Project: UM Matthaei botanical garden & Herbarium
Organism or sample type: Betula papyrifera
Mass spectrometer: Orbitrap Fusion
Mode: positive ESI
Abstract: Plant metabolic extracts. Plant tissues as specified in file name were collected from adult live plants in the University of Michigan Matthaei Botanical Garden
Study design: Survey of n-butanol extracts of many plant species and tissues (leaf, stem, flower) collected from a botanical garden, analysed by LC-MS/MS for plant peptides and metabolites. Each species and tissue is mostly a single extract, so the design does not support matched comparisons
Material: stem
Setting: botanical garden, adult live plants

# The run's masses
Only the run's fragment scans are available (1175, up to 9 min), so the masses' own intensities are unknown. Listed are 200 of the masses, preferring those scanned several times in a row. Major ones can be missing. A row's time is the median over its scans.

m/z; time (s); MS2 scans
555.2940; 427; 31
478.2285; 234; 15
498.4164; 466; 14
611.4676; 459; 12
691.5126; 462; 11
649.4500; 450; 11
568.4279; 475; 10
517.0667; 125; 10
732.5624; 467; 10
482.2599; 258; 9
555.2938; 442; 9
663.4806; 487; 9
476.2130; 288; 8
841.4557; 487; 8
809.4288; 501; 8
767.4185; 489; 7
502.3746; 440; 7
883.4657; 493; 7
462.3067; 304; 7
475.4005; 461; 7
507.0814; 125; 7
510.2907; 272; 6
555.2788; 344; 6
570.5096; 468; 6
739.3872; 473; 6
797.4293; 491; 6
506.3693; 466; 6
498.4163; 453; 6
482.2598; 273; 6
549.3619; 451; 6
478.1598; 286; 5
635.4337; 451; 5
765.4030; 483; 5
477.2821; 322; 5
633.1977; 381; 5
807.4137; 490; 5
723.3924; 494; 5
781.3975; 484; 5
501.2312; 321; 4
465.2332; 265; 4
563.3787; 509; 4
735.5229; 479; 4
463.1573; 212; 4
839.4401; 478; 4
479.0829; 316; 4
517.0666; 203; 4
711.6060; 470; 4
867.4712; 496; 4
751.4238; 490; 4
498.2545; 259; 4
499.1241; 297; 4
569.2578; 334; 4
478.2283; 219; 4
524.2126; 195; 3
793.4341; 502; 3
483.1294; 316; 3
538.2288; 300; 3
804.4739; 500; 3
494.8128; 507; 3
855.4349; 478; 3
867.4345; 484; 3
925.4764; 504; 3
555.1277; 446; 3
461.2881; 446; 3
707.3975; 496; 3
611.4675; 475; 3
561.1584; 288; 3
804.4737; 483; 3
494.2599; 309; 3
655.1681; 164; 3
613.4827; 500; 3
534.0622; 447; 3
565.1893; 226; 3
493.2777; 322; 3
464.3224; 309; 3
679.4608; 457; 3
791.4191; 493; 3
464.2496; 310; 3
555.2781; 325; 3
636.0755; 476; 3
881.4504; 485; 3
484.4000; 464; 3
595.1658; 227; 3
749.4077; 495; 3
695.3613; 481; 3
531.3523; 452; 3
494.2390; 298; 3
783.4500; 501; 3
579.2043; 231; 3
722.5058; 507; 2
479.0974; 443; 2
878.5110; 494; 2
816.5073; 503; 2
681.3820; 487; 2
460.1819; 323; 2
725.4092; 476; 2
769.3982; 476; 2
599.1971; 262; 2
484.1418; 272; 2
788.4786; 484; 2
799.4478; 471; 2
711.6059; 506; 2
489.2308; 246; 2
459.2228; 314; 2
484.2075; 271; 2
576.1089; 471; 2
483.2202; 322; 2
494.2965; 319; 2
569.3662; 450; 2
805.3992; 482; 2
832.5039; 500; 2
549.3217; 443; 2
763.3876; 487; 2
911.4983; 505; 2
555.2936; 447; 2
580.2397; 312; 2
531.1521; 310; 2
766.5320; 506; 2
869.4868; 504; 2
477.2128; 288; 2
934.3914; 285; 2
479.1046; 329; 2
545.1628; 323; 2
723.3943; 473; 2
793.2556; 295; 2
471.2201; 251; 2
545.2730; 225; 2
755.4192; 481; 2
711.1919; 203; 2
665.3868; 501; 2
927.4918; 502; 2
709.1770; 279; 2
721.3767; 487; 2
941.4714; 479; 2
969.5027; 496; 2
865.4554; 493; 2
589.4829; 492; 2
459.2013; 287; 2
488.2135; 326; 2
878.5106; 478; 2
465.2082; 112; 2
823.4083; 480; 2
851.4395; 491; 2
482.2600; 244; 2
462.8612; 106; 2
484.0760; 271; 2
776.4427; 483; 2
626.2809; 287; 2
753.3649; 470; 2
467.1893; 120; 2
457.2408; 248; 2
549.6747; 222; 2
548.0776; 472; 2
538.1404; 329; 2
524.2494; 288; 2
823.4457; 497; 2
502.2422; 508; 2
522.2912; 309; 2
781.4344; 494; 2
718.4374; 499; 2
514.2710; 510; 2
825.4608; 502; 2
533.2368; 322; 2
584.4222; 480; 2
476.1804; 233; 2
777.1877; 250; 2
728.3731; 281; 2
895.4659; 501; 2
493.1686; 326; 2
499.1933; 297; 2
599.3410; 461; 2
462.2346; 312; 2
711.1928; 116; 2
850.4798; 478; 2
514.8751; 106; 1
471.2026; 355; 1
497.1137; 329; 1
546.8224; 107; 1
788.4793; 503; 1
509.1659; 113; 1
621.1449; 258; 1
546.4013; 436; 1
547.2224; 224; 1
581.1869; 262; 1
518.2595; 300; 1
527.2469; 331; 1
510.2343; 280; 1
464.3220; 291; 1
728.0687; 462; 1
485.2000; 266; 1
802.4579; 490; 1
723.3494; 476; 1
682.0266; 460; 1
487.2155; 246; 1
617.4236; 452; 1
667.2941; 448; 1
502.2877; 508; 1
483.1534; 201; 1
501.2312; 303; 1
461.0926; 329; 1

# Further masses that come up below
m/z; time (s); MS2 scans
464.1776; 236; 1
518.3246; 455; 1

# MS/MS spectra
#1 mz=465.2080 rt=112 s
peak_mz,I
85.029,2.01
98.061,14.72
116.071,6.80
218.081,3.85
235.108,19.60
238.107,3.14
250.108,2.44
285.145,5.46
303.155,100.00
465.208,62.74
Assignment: Tentatively COC1=C(NC(CCC(N)=O)COC2OC(CO)C(O)C(O)C2O)CC(O)(CO)CC1=O or a related isomer (C19H32N2O11, [M+H]+). Estimated probability 0.51.
Candidates for C19H32N2O11 [M+H]+, with the chance of each:
COC1=C(NC(CCC(N)=O)COC2OC(CO)C(O)C(O)C2O)CC(O)(CO)CC1=O, p=38%
COC1=C(NC(CCC(N)=O)COC2C(CO)OC(O)C(O)C2O)CC(O)(CO)CC1=O, p=18%
COC1=C(NC(CO)CCC(N)=O)CC(CO)(OC2C(CO)OC(O)C(O)C2O)CC1=O, p=3%
not listed, p=41%
Annotated peaks:
98.061 C5H8NO+
116.071 C5H10NO2+
235.108 C12H15N2O3+
285.145 C13H21N2O5+
303.155 C13H23N2O6+
465.208 precursor

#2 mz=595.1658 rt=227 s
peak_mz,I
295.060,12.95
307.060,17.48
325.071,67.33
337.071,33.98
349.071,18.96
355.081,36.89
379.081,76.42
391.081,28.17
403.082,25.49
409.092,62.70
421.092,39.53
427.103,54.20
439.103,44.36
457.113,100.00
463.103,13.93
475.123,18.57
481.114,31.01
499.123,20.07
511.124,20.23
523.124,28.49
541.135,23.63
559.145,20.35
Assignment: C27H30O15, seen as [M+H]+. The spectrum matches Vicenin 2, O=c1cc(-c2ccc(O)cc2)oc2c(C3OC(CO)C(O)C(O)C3O)c(O)c(C3OC(CO)C(O)C(O)C3O)c(O)c12 (MSI level 2). Compound class: Flavonoids.
Annotated peaks:
295.060 C17H11O5+
307.060 C18H11O5+
325.071 C18H13O6+
337.071 C19H13O6+
355.081 C19H15O7+
427.103 C22H19O9+
457.113 C23H21O10+
463.103 C25H19O9+
481.114 C25H21O10+
499.123 C25H23O11+
511.124 C26H23O11+
523.124 C27H23O11+
541.135 C27H25O12+ (loss of 3 H2O)
559.145 C27H27O13+ (loss of 2 H2O)

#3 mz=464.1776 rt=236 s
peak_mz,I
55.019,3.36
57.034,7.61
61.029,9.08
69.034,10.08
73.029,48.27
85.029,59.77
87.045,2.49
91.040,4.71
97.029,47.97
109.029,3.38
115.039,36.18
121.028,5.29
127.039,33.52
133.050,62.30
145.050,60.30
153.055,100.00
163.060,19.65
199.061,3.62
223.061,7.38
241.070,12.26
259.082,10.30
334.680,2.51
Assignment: Gaultherin, C19H26O12, [M+NH4]+, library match (level 2). SMILES COC(=O)c1ccccc1OC1OC(COC2OCC(O)C(O)C2O)C(O)C(O)C1O Regioisomers cannot be ruled out by MS2. Belongs to Organic oxygen compounds > Organooxygen compounds.
Annotated peaks:
57.034 C3H5O+
61.029 C2H5O2+
69.034 C4H5O+
73.029 C3H5O2+
85.029 C4H5O2+
87.045 C4H7O2+
91.040 C3H7O3+
97.029 C5H5O2+
109.029 C6H5O2+
115.039 C5H7O3+
121.028 C7H5O2+
127.039 C6H7O3+
133.050 C5H9O4+
145.050 C6H9O4+
153.055 C8H9O3+
163.060 C6H11O5+
199.061 C9H11O5+
223.061 C11H11O5+
241.070 C11H13O6+
259.082 C11H15O7+

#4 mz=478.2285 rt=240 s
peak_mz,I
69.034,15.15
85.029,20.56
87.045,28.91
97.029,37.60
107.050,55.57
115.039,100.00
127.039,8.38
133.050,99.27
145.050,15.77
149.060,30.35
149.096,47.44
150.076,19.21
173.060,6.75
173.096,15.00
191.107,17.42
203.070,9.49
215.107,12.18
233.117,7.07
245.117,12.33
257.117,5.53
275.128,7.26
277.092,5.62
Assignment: C21H32O11, [M+NH4]+, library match (level 2). SMILES CC(CCc1ccc(O)cc1)OC1OC(COC2OCC(O)(CO)C2O)C(O)C(O)C1O Stereochemistry is not determined. Compound class: Fatty Acyls.
Annotated peaks:
69.034 C4H5O+
85.029 C4H5O2+
87.045 C4H7O2+
97.029 C5H5O2+
107.050 C7H7O+
115.039 C5H7O3+
127.039 C6H7O3+
133.050 C5H9O4+
145.050 C6H9O4+
149.060 C9H9O2+
149.096 C10H13O+
150.076 C5H12NO4+
173.060 C11H9O2+
173.096 C12H13O+
191.107 C12H15O2+
203.070 C12H11O3+
215.107 C14H15O2+
233.117 C14H17O3+
245.117 C15H17O3+
257.117 C16H17O3+
277.092 C11H17O8+

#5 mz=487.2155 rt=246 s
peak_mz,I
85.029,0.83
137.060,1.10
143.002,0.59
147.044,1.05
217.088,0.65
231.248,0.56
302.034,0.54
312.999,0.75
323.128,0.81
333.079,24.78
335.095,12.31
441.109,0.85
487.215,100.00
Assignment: Tentatively C=CC(C)(CCC=C(C)CO)OC1OC(COC2OCC(O)C(O)C2O)C(O)C(O)C1O or a related isomer (C21H36O11, [M+Na]+). Estimated probability 0.51. Class: Fatty Acyls.
Candidates for C21H36O11 [M+Na]+, with the chance of each:
C=CC(C)(CCC=C(C)CO)OC1OC(COC2OCC(O)C(O)C2O)C(O)C(O)C1O, p=17%
not listed, p=83%
Annotated peaks:
137.060 C8H9O2+
147.044 C9H7O2+
333.079 C11H18NaO10+
335.095 C11H20NaO10+
487.215 precursor

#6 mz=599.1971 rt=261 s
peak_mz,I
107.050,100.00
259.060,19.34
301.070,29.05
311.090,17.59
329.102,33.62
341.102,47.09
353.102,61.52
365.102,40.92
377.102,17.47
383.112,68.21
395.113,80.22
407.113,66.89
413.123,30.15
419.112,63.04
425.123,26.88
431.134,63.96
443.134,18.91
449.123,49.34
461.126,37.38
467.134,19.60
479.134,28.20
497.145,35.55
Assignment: [M+H]+ of C27H34O15, probably Phloretin + C-Hex, C-Hex, O=C(CCc1ccc(O)cc1)c1c(O)c(C2OC(CO)C(O)C(O)C2O)c(O)c(C2OC(CO)C(O)C(O)C2O)c1O. Estimated probability 0.75. Class: Linear 1,3-diarylpropanoids.
Candidates for C27H34O15 [M+H]+, with the chance of each:
Phloretin + C-Hex, C-Hex, O=C(CCc1ccc(O)cc1)c1c(O)c(C2OC(CO)C(O)C(O)C2O)c(O)c(C2OC(CO)C(O)C(O)C2O)c1O, p=75%
O=C(CCc1cc(C2OC(CO)C(O)C(O)C2O)c(O)c(C2OC(CO)C(O)C(O)C2O)c1)c1c(O)cc(O)cc1O, p=4%
not listed, p=21%
Annotated peaks:
107.050 C7H7O+ hydroxybenzyl
259.060 C14H11O5+
301.070 C16H13O6+
311.090 C18H15O5+
329.102 C18H17O6+
341.102 C19H17O6+
419.112 C24H19O7+
431.134 C22H23O9+
449.123 C25H21O8+
467.134 C25H23O9+
479.134 C26H23O9+
497.145 C26H25O10+

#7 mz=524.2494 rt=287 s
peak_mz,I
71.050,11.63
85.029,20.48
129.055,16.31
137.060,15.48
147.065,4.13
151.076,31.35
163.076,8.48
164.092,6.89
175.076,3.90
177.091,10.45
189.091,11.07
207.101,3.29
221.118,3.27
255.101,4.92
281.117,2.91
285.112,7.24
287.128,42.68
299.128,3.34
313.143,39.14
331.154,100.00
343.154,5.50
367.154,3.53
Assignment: Formula C26H34O10, ion [M+NH4]+. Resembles Icariside E4 (COc1cc(C2Oc3c(OC)cc(CCCO)cc3C2CO)ccc1OC1OC(C)C(O)C(O)C1O) but not peak for peak; possibly an isomer. Compound class: Phenylpropanoids and polyketides > 2-arylbenzofuran flavonoids.
Annotated peaks:
71.050 C4H7O+
85.029 C4H5O2+
129.055 C6H9O3+
137.060 C8H9O2+
147.065 C6H11O4+
151.076 C9H11O2+
163.076 C10H11O2+
164.092 C6H14NO4+
175.076 C11H11O2+
177.091 C11H13O2+
221.118 C13H17O3+
287.128 C17H19O4+
313.143 C19H21O4+
331.154 C19H23O5+
343.154 C20H23O5+

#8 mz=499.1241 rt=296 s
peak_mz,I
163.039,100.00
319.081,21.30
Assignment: [M+H-H2O]+ of C25H24O12: Isochlorogenic acid A, O=C(C=Cc1ccc(O)c(O)c1)OC1CC(O)(C(=O)O)CC(OC(=O)C=Cc2ccc(O)c(O)c2)C1O, or an isomer much like it. Estimated probability 0.93. Class: Organooxygen compounds.
Candidates, with the chance of each:
Isochlorogenic acid A, O=C(C=Cc1ccc(O)c(O)c1)OC1CC(O)(C(=O)O)CC(OC(=O)C=Cc2ccc(O)c(O)c2)C1O as [M+H-H2O]+, p=40%
3,4-di-O-caffeoylquinic acid, O=C(C=Cc1ccc(O)c(O)c1)OC1CC(O)(C(=O)O)CC(O)C1OC(=O)C=Cc1ccc(O)c(O)c1 as [M+H-H2O]+, p=6%
Cynarin, O=C(C=Cc1ccc(O)c(O)c1)OC1CC(OC(=O)C=Cc2ccc(O)c(O)c2)(C(=O)O)CC(O)C1O as [M+H-H2O]+, p=6%
3,4-Dicaffeoyl-1,5-quinolactone, O=C(C=Cc1ccc(O)c(O)c1)OC1CC2(O)CC(OC2=O)C1OC(=O)C=Cc1ccc(O)c(O)c1 as [M+H]+, p=5%
not listed, p=43%
Annotated peaks:
163.039 C9H7O3+
319.081 C16H15O7+

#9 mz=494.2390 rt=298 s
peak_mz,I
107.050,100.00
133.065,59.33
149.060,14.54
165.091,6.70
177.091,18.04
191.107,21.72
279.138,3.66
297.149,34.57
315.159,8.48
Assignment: C25H32O9, seen as [M+NH4]+. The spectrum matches 1,7-bis(4-hydroxyphenyl)-5-[(2R,3R,4S,5S,6R)-3,4,5-trihydroxy-6-(hydroxymethyl)oxan-2-yl]oxyheptan-3-one, O=C(CCc1ccc(O)cc1)CC(CCc1ccc(O)cc1)OC1OC(CO)C(O)C(O)C1O (MSI level 2). Stereochemistry is not determined. Belongs to Diarylheptanoids.
Annotated peaks:
107.050 C7H7O+
133.065 C9H9O+
149.060 C9H9O2+
165.091 C10H13O2+
177.091 C11H13O2+
191.107 C12H15O2+
297.149 C19H21O3+
315.159 C19H23O4+

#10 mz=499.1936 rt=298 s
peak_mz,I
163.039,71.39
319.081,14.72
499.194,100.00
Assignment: Comes out with scan 9, and the two masses fit one molecule, C25H32O9, as [M+NH4]+ there and [M+Na]+ here. Going by this scan only: [M+Na]+ of C25H32O9; probably O=C(CCc1ccc(O)cc1)CC(CCc1ccc(O)cc1)OC1OC(CO)C(O)C(O)C1O or a near isomer. Estimated probability 0.74. Class: Diarylheptanoids. Another ion of the same compound would help confirm this.
Annotated peaks:
163.039 C9H7O3+
319.081 C16H15O7+
499.194 precursor

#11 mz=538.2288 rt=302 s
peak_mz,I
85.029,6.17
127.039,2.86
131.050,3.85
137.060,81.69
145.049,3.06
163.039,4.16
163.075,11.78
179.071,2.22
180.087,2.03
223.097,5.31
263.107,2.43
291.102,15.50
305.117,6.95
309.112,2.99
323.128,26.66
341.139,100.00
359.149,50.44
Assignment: Tentatively Matairesinoside, COc1cc(CC2COC(=O)C2Cc2ccc(OC3OC(CO)C(O)C(O)C3O)c(OC)c2)ccc1O or a related isomer (C26H32O11, [M+NH4]+). Estimated probability 0.53. Class: Lignan glycosides.
Annotated peaks:
85.029 C4H5O2+
137.060 C8H9O2+
163.039 C9H7O3+
163.075 C10H11O2+
223.097 C12H15O4+
291.102 C19H15O3+
341.139 C20H21O5+
359.149 C20H23O6+

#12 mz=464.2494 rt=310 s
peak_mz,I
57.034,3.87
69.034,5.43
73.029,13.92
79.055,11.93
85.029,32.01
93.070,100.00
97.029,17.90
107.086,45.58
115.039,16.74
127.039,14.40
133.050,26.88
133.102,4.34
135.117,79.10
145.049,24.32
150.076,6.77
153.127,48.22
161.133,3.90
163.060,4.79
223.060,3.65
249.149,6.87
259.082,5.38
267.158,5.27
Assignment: [M+NH4]+ of C21H34O10: CC1(C)C2CC=C(COC3OC(COC4OCC(O)(CO)C4O)C(O)C(O)C3O)C1C2, or an isomer much like it. Estimated probability 0.94. Class: Prenol lipids.
Candidates for C21H34O10 [M+NH4]+, with the chance of each:
CC1(C)C2CC=C(COC3OC(COC4OC(CO)C(O)C4O)C(O)C(O)C3O)C1C2, p=9%
CC1(C)C2CC=C(COC3OC(COC4OCC(O)(CO)C4O)C(O)C(O)C3O)C1C2, p=9%
CC1(C)C2C=C(COC3OC(COC4OCC(O)(CO)C4O)C(O)C(O)C3O)CC1C2, p=8%
CC1(C)C2CC=C(COC3OC(COC4OCC(O)C(O)C4O)C(O)C(O)C3O)C1C2, p=5%
not listed, p=69%
Annotated peaks:
69.034 C4H5O+
73.029 C3H5O2+
79.055 C6H7+
85.029 C4H5O2+
93.070 C7H9+
97.029 C5H5O2+
107.086 C8H11+
115.039 C5H7O3+
127.039 C6H7O3+
133.050 C5H9O4+
133.102 C10H13+
135.117 C10H15+
145.049 C6H9O4+
150.076 C5H12NO4+
153.127 C10H17O+
163.060 C6H11O5+
249.149 C15H21O3+
259.082 C11H15O7+
267.158 C15H23O4+

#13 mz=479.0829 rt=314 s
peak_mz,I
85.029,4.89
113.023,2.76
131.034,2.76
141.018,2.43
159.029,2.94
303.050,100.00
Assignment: [M+H]+ of Quercetin-3-O-glucuronide (C21H18O13); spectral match. O=C(O)C1OC(Oc2c(-c3ccc(O)c(O)c3)oc3cc(O)cc(O)c3c2=O)C(O)C(O)C1O A positional isomer or stereoisomer could give the same spectrum. Belongs to Flavonoids.
Annotated peaks:
85.029 C4H5O2+
113.023 C5H5O3+
131.034 C5H7O4+
141.018 C6H5O4+
159.029 C6H7O5+
303.050 C15H11O7+

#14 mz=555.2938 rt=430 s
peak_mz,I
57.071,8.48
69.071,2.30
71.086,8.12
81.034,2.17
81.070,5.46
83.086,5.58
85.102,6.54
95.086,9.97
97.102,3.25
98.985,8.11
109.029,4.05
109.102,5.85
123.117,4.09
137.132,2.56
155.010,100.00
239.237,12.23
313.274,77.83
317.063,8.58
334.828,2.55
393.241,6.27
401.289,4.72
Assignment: Probably LPI 16:0, C25H49O12P, as [M+H-H2O]+. Estimated probability 0.72.
Annotated peaks:
57.071 C4H9+
71.086 C5H11+
81.070 C6H9+
83.086 C6H11+
85.102 C6H13+
95.086 C7H11+
98.985 H4O4P+
109.029 C6H5O2+
109.102 C8H13+
123.117 C9H15+
155.010 C3H8O5P+
239.237 C16H31O+
313.274 C19H37O3+
317.063 C9H18O10P+
393.241 C19H38O6P+
401.289 C22H41O6+

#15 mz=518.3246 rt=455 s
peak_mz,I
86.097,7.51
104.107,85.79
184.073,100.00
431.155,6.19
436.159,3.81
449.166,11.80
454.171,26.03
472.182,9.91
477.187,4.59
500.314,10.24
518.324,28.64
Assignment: LPC 18:3, C26H48NO7P, [M+H]+; lysophosphatidylcholine by its class-specific fragments. The chain is known only by its carbons and double bonds.
Annotated peaks:
86.097 C5H12N+
104.107 C5H14NO+
184.073 C5H15NO4P+
500.314 C26H47NO6P+ (loss of H2O)
518.324 precursor

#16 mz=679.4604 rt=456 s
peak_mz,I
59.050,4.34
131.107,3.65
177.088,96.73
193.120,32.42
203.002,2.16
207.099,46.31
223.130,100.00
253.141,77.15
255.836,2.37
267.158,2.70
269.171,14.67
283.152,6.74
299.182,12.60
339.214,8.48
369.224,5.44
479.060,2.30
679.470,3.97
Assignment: [M+Na]+ of C33H68O12, probably PPG (11), CC(O)COC(C)COC(C)COC(C)COC(C)COC(C)COC(C)COC(C)COC(C)COC(C)COC(C)CO. Another ion of the same compound would help confirm this. Estimated probability 0.73.
Annotated peaks:
59.050 C3H7O+
299.182 C14H28NaO5+

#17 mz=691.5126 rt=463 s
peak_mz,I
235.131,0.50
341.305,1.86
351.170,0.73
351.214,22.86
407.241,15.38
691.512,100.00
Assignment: Likely formula C39H72O8 ([M+Na]+, ion C39H72NaO8+). Estimated probability 0.84. Class: Fatty Acyls.
Annotated peaks:
341.305 C21H41O3+
351.214 C18H32NaO5+
407.241 C21H36NaO6+
691.512 precursor

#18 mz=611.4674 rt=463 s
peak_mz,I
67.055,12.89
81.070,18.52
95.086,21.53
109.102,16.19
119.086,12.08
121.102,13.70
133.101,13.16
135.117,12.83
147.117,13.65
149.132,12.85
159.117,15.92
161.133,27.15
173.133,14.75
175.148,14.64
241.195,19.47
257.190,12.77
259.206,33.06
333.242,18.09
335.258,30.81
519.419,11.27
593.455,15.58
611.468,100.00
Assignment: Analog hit: DG 36:6 | [M+H]+ | delta -2.0157 | -H2. 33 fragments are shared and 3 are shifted. Ion C39H63O5+, neutral C39H62O5. The formula is firmer than the structure.
Annotated peaks:
67.055 C5H7+
81.070 C6H9+
95.086 C7H11+
109.102 C8H13+
119.086 C9H11+
121.102 C9H13+
133.101 C10H13+
135.117 C10H15+
147.117 C11H15+
149.132 C11H17+
159.117 C12H15+
161.133 C12H17+
173.133 C13H17+
175.148 C13H19+
257.190 C18H25O+
259.206 C18H27O+
333.242 C21H33O3+
335.258 C21H35O3+
611.468 precursor

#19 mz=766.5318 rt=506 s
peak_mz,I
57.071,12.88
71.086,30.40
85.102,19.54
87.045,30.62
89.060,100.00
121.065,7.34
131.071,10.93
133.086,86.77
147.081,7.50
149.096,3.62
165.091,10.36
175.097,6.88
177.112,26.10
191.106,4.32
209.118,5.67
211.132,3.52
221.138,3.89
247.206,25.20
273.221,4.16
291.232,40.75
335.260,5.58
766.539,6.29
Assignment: Tentatively CCCCCCCCCc1ccc(OCCOCCOCCOCCOCCOCCOCCOCCOCCOCCOCCOCCO)cc1 or a related isomer (C39H72O13, [M+NH4]+). Estimated probability 0.52.
Candidates for C39H72O13 [M+NH4]+, with the chance of each:
CCCCCCCCCc1ccc(OCCOCCOCCOCCOCCOCCOCCOCCOCCOCCOCCOCCO)cc1, p=33%
CCCCCCC(C)(C)c1ccc(OCCOCCOCCOCCOCCOCCOCCOCCOCCOCCOCCOCCO)cc1, p=4%
not listed, p=63%
Annotated peaks:
57.071 C4H9+
71.086 C5H11+
85.102 C6H13+
87.045 C4H7O2+
89.060 C4H9O2+
121.065 C8H9O+
131.071 C6H11O3+
133.086 C6H13O3+
147.081 C10H11O+
165.091 C10H13O2+
175.097 C8H15O4+
177.112 C8H17O4+
191.106 C12H15O2+
209.118 C12H17O3+
247.206 C17H27O+
273.221 C19H29O+
291.232 C19H31O2+
335.260 C21H35O3+
766.539 precursor

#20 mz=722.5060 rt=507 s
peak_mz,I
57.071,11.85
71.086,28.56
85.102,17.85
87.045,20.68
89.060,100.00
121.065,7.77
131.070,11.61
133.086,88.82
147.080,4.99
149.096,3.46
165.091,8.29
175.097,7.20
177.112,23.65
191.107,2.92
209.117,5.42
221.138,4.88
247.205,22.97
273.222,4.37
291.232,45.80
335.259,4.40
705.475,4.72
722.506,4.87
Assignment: Tentatively CCCCCCCCCc1ccc(OCCOCCOCCOCCOCCOCCOCCOCCOCCOCCOCCO)cc1 or a related isomer (C37H68O12, [M+NH4]+). Estimated probability 0.53. Class: Phenol ethers.
Candidates for C37H68O12 [M+NH4]+, with the chance of each:
CCCCCCCCCc1ccc(OCCOCCOCCOCCOCCOCCOCCOCCOCCOCCOCCO)cc1, p=37%
CCCCCCC(C)(C)c1ccc(OCCOCCOCCOCCOCCOCCOCCOCCOCCOCCOCCO)cc1, p=11%
CCC(C)CCC(CC)c1ccc(OCCOCCOCCOCCOCCOCCOCCOCCOCCOCCOCCO)cc1, p=6%
not listed, p=46%
Annotated peaks:
57.071 C4H9+
71.086 C5H11+
85.102 C6H13+
87.045 C4H7O2+
89.060 C4H9O2+
121.065 C8H9O+
131.070 C6H11O3+
133.086 C6H13O3+
147.080 C10H11O+
165.091 C10H13O2+
175.097 C8H15O4+
177.112 C8H17O4+
209.117 C12H17O3+
221.138 C10H21O5+
247.205 C17H27O+
273.222 C19H29O+
291.232 C19H31O2+
335.259 C21H35O3+
705.475 C37H69O12+ (loss of NH3)
722.506 precursor

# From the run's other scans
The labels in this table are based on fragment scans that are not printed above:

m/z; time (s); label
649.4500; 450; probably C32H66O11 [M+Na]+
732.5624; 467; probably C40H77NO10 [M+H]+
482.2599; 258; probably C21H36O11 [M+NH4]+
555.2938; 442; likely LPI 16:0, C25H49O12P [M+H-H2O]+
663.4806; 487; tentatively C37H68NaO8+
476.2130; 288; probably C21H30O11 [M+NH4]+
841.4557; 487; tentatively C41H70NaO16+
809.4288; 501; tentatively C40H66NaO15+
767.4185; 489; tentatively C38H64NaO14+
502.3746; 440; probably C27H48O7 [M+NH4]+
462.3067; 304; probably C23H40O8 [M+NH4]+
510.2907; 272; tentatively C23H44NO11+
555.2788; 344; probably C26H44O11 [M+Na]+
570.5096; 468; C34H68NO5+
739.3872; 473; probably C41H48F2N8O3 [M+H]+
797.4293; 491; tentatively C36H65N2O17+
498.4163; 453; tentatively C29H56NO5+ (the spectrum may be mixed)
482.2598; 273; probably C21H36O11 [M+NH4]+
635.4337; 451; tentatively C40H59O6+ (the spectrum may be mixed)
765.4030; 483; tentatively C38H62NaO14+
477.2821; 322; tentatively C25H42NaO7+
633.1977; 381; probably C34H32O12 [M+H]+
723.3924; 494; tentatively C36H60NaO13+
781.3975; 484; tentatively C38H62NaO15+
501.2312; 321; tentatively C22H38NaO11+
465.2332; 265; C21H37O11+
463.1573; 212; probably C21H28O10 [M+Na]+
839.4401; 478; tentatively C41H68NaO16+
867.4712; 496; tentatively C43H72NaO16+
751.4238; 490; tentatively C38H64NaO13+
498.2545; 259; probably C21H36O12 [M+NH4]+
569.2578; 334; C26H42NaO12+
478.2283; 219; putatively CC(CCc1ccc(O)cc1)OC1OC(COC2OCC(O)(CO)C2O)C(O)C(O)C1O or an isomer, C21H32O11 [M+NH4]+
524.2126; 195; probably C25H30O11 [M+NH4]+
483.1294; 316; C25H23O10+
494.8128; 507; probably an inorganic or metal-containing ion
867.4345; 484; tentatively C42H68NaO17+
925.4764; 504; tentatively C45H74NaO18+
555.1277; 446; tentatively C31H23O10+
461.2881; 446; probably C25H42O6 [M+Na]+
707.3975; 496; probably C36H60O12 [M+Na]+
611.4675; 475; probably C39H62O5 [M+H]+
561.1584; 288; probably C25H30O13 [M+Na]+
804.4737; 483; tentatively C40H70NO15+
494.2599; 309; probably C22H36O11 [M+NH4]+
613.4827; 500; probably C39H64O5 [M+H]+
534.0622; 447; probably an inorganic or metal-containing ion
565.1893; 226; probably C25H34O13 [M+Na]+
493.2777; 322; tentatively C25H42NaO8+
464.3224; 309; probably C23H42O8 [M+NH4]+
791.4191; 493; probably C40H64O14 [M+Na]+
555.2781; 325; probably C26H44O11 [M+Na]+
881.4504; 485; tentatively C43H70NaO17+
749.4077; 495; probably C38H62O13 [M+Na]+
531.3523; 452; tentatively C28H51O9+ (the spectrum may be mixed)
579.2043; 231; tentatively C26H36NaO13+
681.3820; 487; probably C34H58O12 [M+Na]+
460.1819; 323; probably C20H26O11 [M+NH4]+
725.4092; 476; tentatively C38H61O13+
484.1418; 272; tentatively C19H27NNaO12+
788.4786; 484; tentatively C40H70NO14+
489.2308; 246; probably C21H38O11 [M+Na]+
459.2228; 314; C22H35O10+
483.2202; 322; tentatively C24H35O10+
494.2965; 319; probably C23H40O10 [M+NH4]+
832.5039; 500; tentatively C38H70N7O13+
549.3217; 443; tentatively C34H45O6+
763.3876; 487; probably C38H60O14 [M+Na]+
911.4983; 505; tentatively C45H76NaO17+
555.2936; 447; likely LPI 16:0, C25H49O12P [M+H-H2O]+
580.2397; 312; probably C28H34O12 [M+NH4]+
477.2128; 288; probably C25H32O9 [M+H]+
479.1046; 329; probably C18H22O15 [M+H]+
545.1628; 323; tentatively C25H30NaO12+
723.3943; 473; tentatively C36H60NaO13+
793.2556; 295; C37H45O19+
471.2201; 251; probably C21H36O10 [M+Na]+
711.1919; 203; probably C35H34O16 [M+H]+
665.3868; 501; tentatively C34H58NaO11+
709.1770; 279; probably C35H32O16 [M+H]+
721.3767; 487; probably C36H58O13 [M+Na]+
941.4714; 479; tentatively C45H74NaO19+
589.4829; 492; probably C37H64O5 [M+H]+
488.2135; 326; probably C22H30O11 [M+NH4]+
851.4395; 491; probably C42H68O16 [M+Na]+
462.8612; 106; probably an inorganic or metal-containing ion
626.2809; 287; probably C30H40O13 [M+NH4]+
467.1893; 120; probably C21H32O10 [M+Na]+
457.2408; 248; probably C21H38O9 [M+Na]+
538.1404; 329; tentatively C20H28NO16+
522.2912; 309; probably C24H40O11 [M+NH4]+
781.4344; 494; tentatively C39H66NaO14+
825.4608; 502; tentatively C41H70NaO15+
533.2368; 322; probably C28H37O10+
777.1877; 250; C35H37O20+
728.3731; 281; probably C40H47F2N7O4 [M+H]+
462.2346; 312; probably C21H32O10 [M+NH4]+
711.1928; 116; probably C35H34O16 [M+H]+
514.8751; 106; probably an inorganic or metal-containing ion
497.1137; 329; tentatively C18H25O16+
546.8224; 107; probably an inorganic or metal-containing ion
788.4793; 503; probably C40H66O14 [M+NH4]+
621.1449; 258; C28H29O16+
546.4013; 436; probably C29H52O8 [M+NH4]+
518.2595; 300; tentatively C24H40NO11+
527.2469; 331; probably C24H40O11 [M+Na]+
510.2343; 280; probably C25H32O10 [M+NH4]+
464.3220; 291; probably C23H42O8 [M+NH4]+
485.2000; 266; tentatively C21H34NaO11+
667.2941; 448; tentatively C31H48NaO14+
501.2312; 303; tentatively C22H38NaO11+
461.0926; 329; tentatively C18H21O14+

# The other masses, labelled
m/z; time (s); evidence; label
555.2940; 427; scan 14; likely LPI 16:0, C25H49O12P [M+H-H2O]+
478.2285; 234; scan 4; putatively CC(CCc1ccc(O)cc1)OC1OC(COC2OCC(O)(CO)C2O)C(O)C(O)C1O or an isomer, C21H32O11 [M+NH4]+
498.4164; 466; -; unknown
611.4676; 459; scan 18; probably C39H62O5 [M+H]+
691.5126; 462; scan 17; probably C39H72O8 [M+Na]+
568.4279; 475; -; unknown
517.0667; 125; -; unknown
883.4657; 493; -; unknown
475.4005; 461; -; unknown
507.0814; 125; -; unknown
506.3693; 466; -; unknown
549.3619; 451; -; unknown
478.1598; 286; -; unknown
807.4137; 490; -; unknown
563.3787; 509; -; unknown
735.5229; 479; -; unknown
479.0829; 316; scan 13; putatively Quercetin-3-O-glucuronide or an isomer, C21H18O13 [M+H]+
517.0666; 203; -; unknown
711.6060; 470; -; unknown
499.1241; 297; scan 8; Isochlorogenic acid A or an isomer, C25H24O12 [M+H-H2O]+
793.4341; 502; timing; probably [M+Na]+ of the molecule that gives 788.4793 (C40H66O14)
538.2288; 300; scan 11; tentatively Matairesinoside or an isomer, C26H32O11 [M+NH4]+
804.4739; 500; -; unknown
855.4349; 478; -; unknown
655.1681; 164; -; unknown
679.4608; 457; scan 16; likely PPG (11), C33H68O12 [M+Na]+, usually a lab contaminant
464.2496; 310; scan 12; CC1(C)C2CC=C(COC3OC(COC4OCC(O)(CO)C4O)C(O)C(O)C3O)C1C2 or an isomer, C21H34O10 [M+NH4]+
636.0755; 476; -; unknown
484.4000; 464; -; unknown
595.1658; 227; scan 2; putatively Vicenin 2, C27H30O15 [M+H]+
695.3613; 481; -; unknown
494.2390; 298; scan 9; putatively 1,7-bis(4-hydroxyphenyl)-5-[(2R,3R,4S,5S,6R)-3,4,5-trihydroxy-6-(hydroxymethyl)oxan-2-yl]oxyheptan-3-one or an isomer, C25H32O9 [M+NH4]+
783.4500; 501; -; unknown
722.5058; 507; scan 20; tentatively CCCCCCCCCc1ccc(OCCOCCOCCOCCOCCOCCOCCOCCOCCOCCOCCO)cc1 or an isomer, C37H68O12 [M+NH4]+, usually a lab contaminant
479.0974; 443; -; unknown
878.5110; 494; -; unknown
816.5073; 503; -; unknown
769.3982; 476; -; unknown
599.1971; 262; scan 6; likely Phloretin + C-Hex, C-Hex, C27H34O15 [M+H]+
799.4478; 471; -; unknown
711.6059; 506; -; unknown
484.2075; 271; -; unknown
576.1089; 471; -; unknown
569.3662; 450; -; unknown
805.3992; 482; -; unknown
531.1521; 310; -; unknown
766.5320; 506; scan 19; tentatively CCCCCCCCCc1ccc(OCCOCCOCCOCCOCCOCCOCCOCCOCCOCCOCCOCCO)cc1 or an isomer, C39H72O13 [M+NH4]+, usually a lab contaminant
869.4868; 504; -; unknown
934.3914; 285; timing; probably [2M+NH4]+ of the molecule that gives 476.2130 (C21H30O11)
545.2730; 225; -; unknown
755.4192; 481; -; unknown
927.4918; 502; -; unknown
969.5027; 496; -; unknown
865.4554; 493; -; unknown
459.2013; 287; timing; probably [M+H-H2O]+ of the molecule that gives 477.2128 (C25H32O9)
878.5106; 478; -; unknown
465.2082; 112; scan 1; tentatively COC1=C(NC(CCC(N)=O)COC2OC(CO)C(O)C(O)C2O)CC(O)(CO)CC1=O or an isomer, C19H32N2O11 [M+H]+
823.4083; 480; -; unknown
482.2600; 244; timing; probably [M+NH4]+ of the molecule that gives 487.2155 (C21H36O11)
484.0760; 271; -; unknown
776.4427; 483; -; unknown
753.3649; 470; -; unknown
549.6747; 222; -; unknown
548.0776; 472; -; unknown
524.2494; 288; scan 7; tentatively Icariside E4 or an isomer, C26H34O10 [M+NH4]+
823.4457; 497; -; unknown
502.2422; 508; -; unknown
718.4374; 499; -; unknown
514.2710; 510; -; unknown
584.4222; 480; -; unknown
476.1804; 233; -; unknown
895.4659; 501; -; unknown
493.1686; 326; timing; probably [M+Na]+ of the molecule that gives 488.2135 (C22H30O11)
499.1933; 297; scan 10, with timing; likely O=C(CCc1ccc(O)cc1)CC(CCc1ccc(O)cc1)OC1OC(CO)C(O)C(O)C1O or an isomer, C25H32O9 [M+Na]+, though it may just be [M+Na]+ of the molecule that gives 494.2390 (C25H32O9)
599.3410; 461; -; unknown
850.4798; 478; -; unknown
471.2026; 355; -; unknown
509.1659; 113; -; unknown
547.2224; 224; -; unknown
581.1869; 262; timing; probably [M+H-H2O]+ of the molecule that gives 599.1971 (likely Phloretin + C-Hex, C-Hex)
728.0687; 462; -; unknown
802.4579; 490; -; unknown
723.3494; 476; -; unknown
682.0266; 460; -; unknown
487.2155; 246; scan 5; tentatively C=CC(C)(CCC=C(C)CO)OC1OC(COC2OCC(O)C(O)C2O)C(O)C(O)C1O or an isomer, C21H36O11 [M+Na]+
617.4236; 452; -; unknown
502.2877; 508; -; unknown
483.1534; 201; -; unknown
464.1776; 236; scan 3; putatively Gaultherin or an isomer, C19H26O12 [M+NH4]+
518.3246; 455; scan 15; LPC 18:3, C26H48NO7P [M+H]+

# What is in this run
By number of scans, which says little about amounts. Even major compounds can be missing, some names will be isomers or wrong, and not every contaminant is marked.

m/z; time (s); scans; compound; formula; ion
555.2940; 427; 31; likely LPI 16:0; C25H49O12P; [M+H-H2O]+
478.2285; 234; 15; putatively CC(CCc1ccc(O)cc1)OC1OC(COC2OCC(O)(CO)C2O)C(O)C(O)C1O or an isomer; C21H32O11; [M+NH4]+
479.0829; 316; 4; putatively Quercetin-3-O-glucuronide or an isomer; C21H18O13; [M+H]+
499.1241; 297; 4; Isochlorogenic acid A or an isomer; C25H24O12; [M+H-H2O]+
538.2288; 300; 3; tentatively Matairesinoside or an isomer; C26H32O11; [M+NH4]+
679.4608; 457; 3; likely PPG (11), usually a lab contaminant; C33H68O12; [M+Na]+
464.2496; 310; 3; CC1(C)C2CC=C(COC3OC(COC4OCC(O)(CO)C4O)C(O)C(O)C3O)C1C2 or an isomer; C21H34O10; [M+NH4]+
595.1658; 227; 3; putatively Vicenin 2; C27H30O15; [M+H]+
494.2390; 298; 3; putatively 1,7-bis(4-hydroxyphenyl)-5-[(2R,3R,4S,5S,6R)-3,4,5-trihydroxy-6-(hydroxymethyl)oxan-2-yl]oxyheptan-3-one or an isomer; C25H32O9; [M+NH4]+
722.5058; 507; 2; tentatively CCCCCCCCCc1ccc(OCCOCCOCCOCCOCCOCCOCCOCCOCCOCCOCCO)cc1 or an isomer, usually a lab contaminant; C37H68O12; [M+NH4]+
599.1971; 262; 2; likely Phloretin + C-Hex, C-Hex; C27H34O15; [M+H]+
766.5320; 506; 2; tentatively CCCCCCCCCc1ccc(OCCOCCOCCOCCOCCOCCOCCOCCOCCOCCOCCOCCO)cc1 or an isomer, usually a lab contaminant; C39H72O13; [M+NH4]+
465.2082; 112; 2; tentatively COC1=C(NC(CCC(N)=O)COC2OC(CO)C(O)C(O)C2O)CC(O)(CO)CC1=O or an isomer; C19H32N2O11; [M+H]+
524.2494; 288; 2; tentatively Icariside E4 or an isomer; C26H34O10; [M+NH4]+
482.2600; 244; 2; tentatively C=CC(C)(CCC=C(C)CO)OC1OC(COC2OCC(O)C(O)C2O)C(O)C(O)C1O or an isomer; C21H36O11; probably [M+NH4]+
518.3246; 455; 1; LPC 18:3; C26H48NO7P; [M+H]+
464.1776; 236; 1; putatively Gaultherin or an isomer; C19H26O12; [M+NH4]+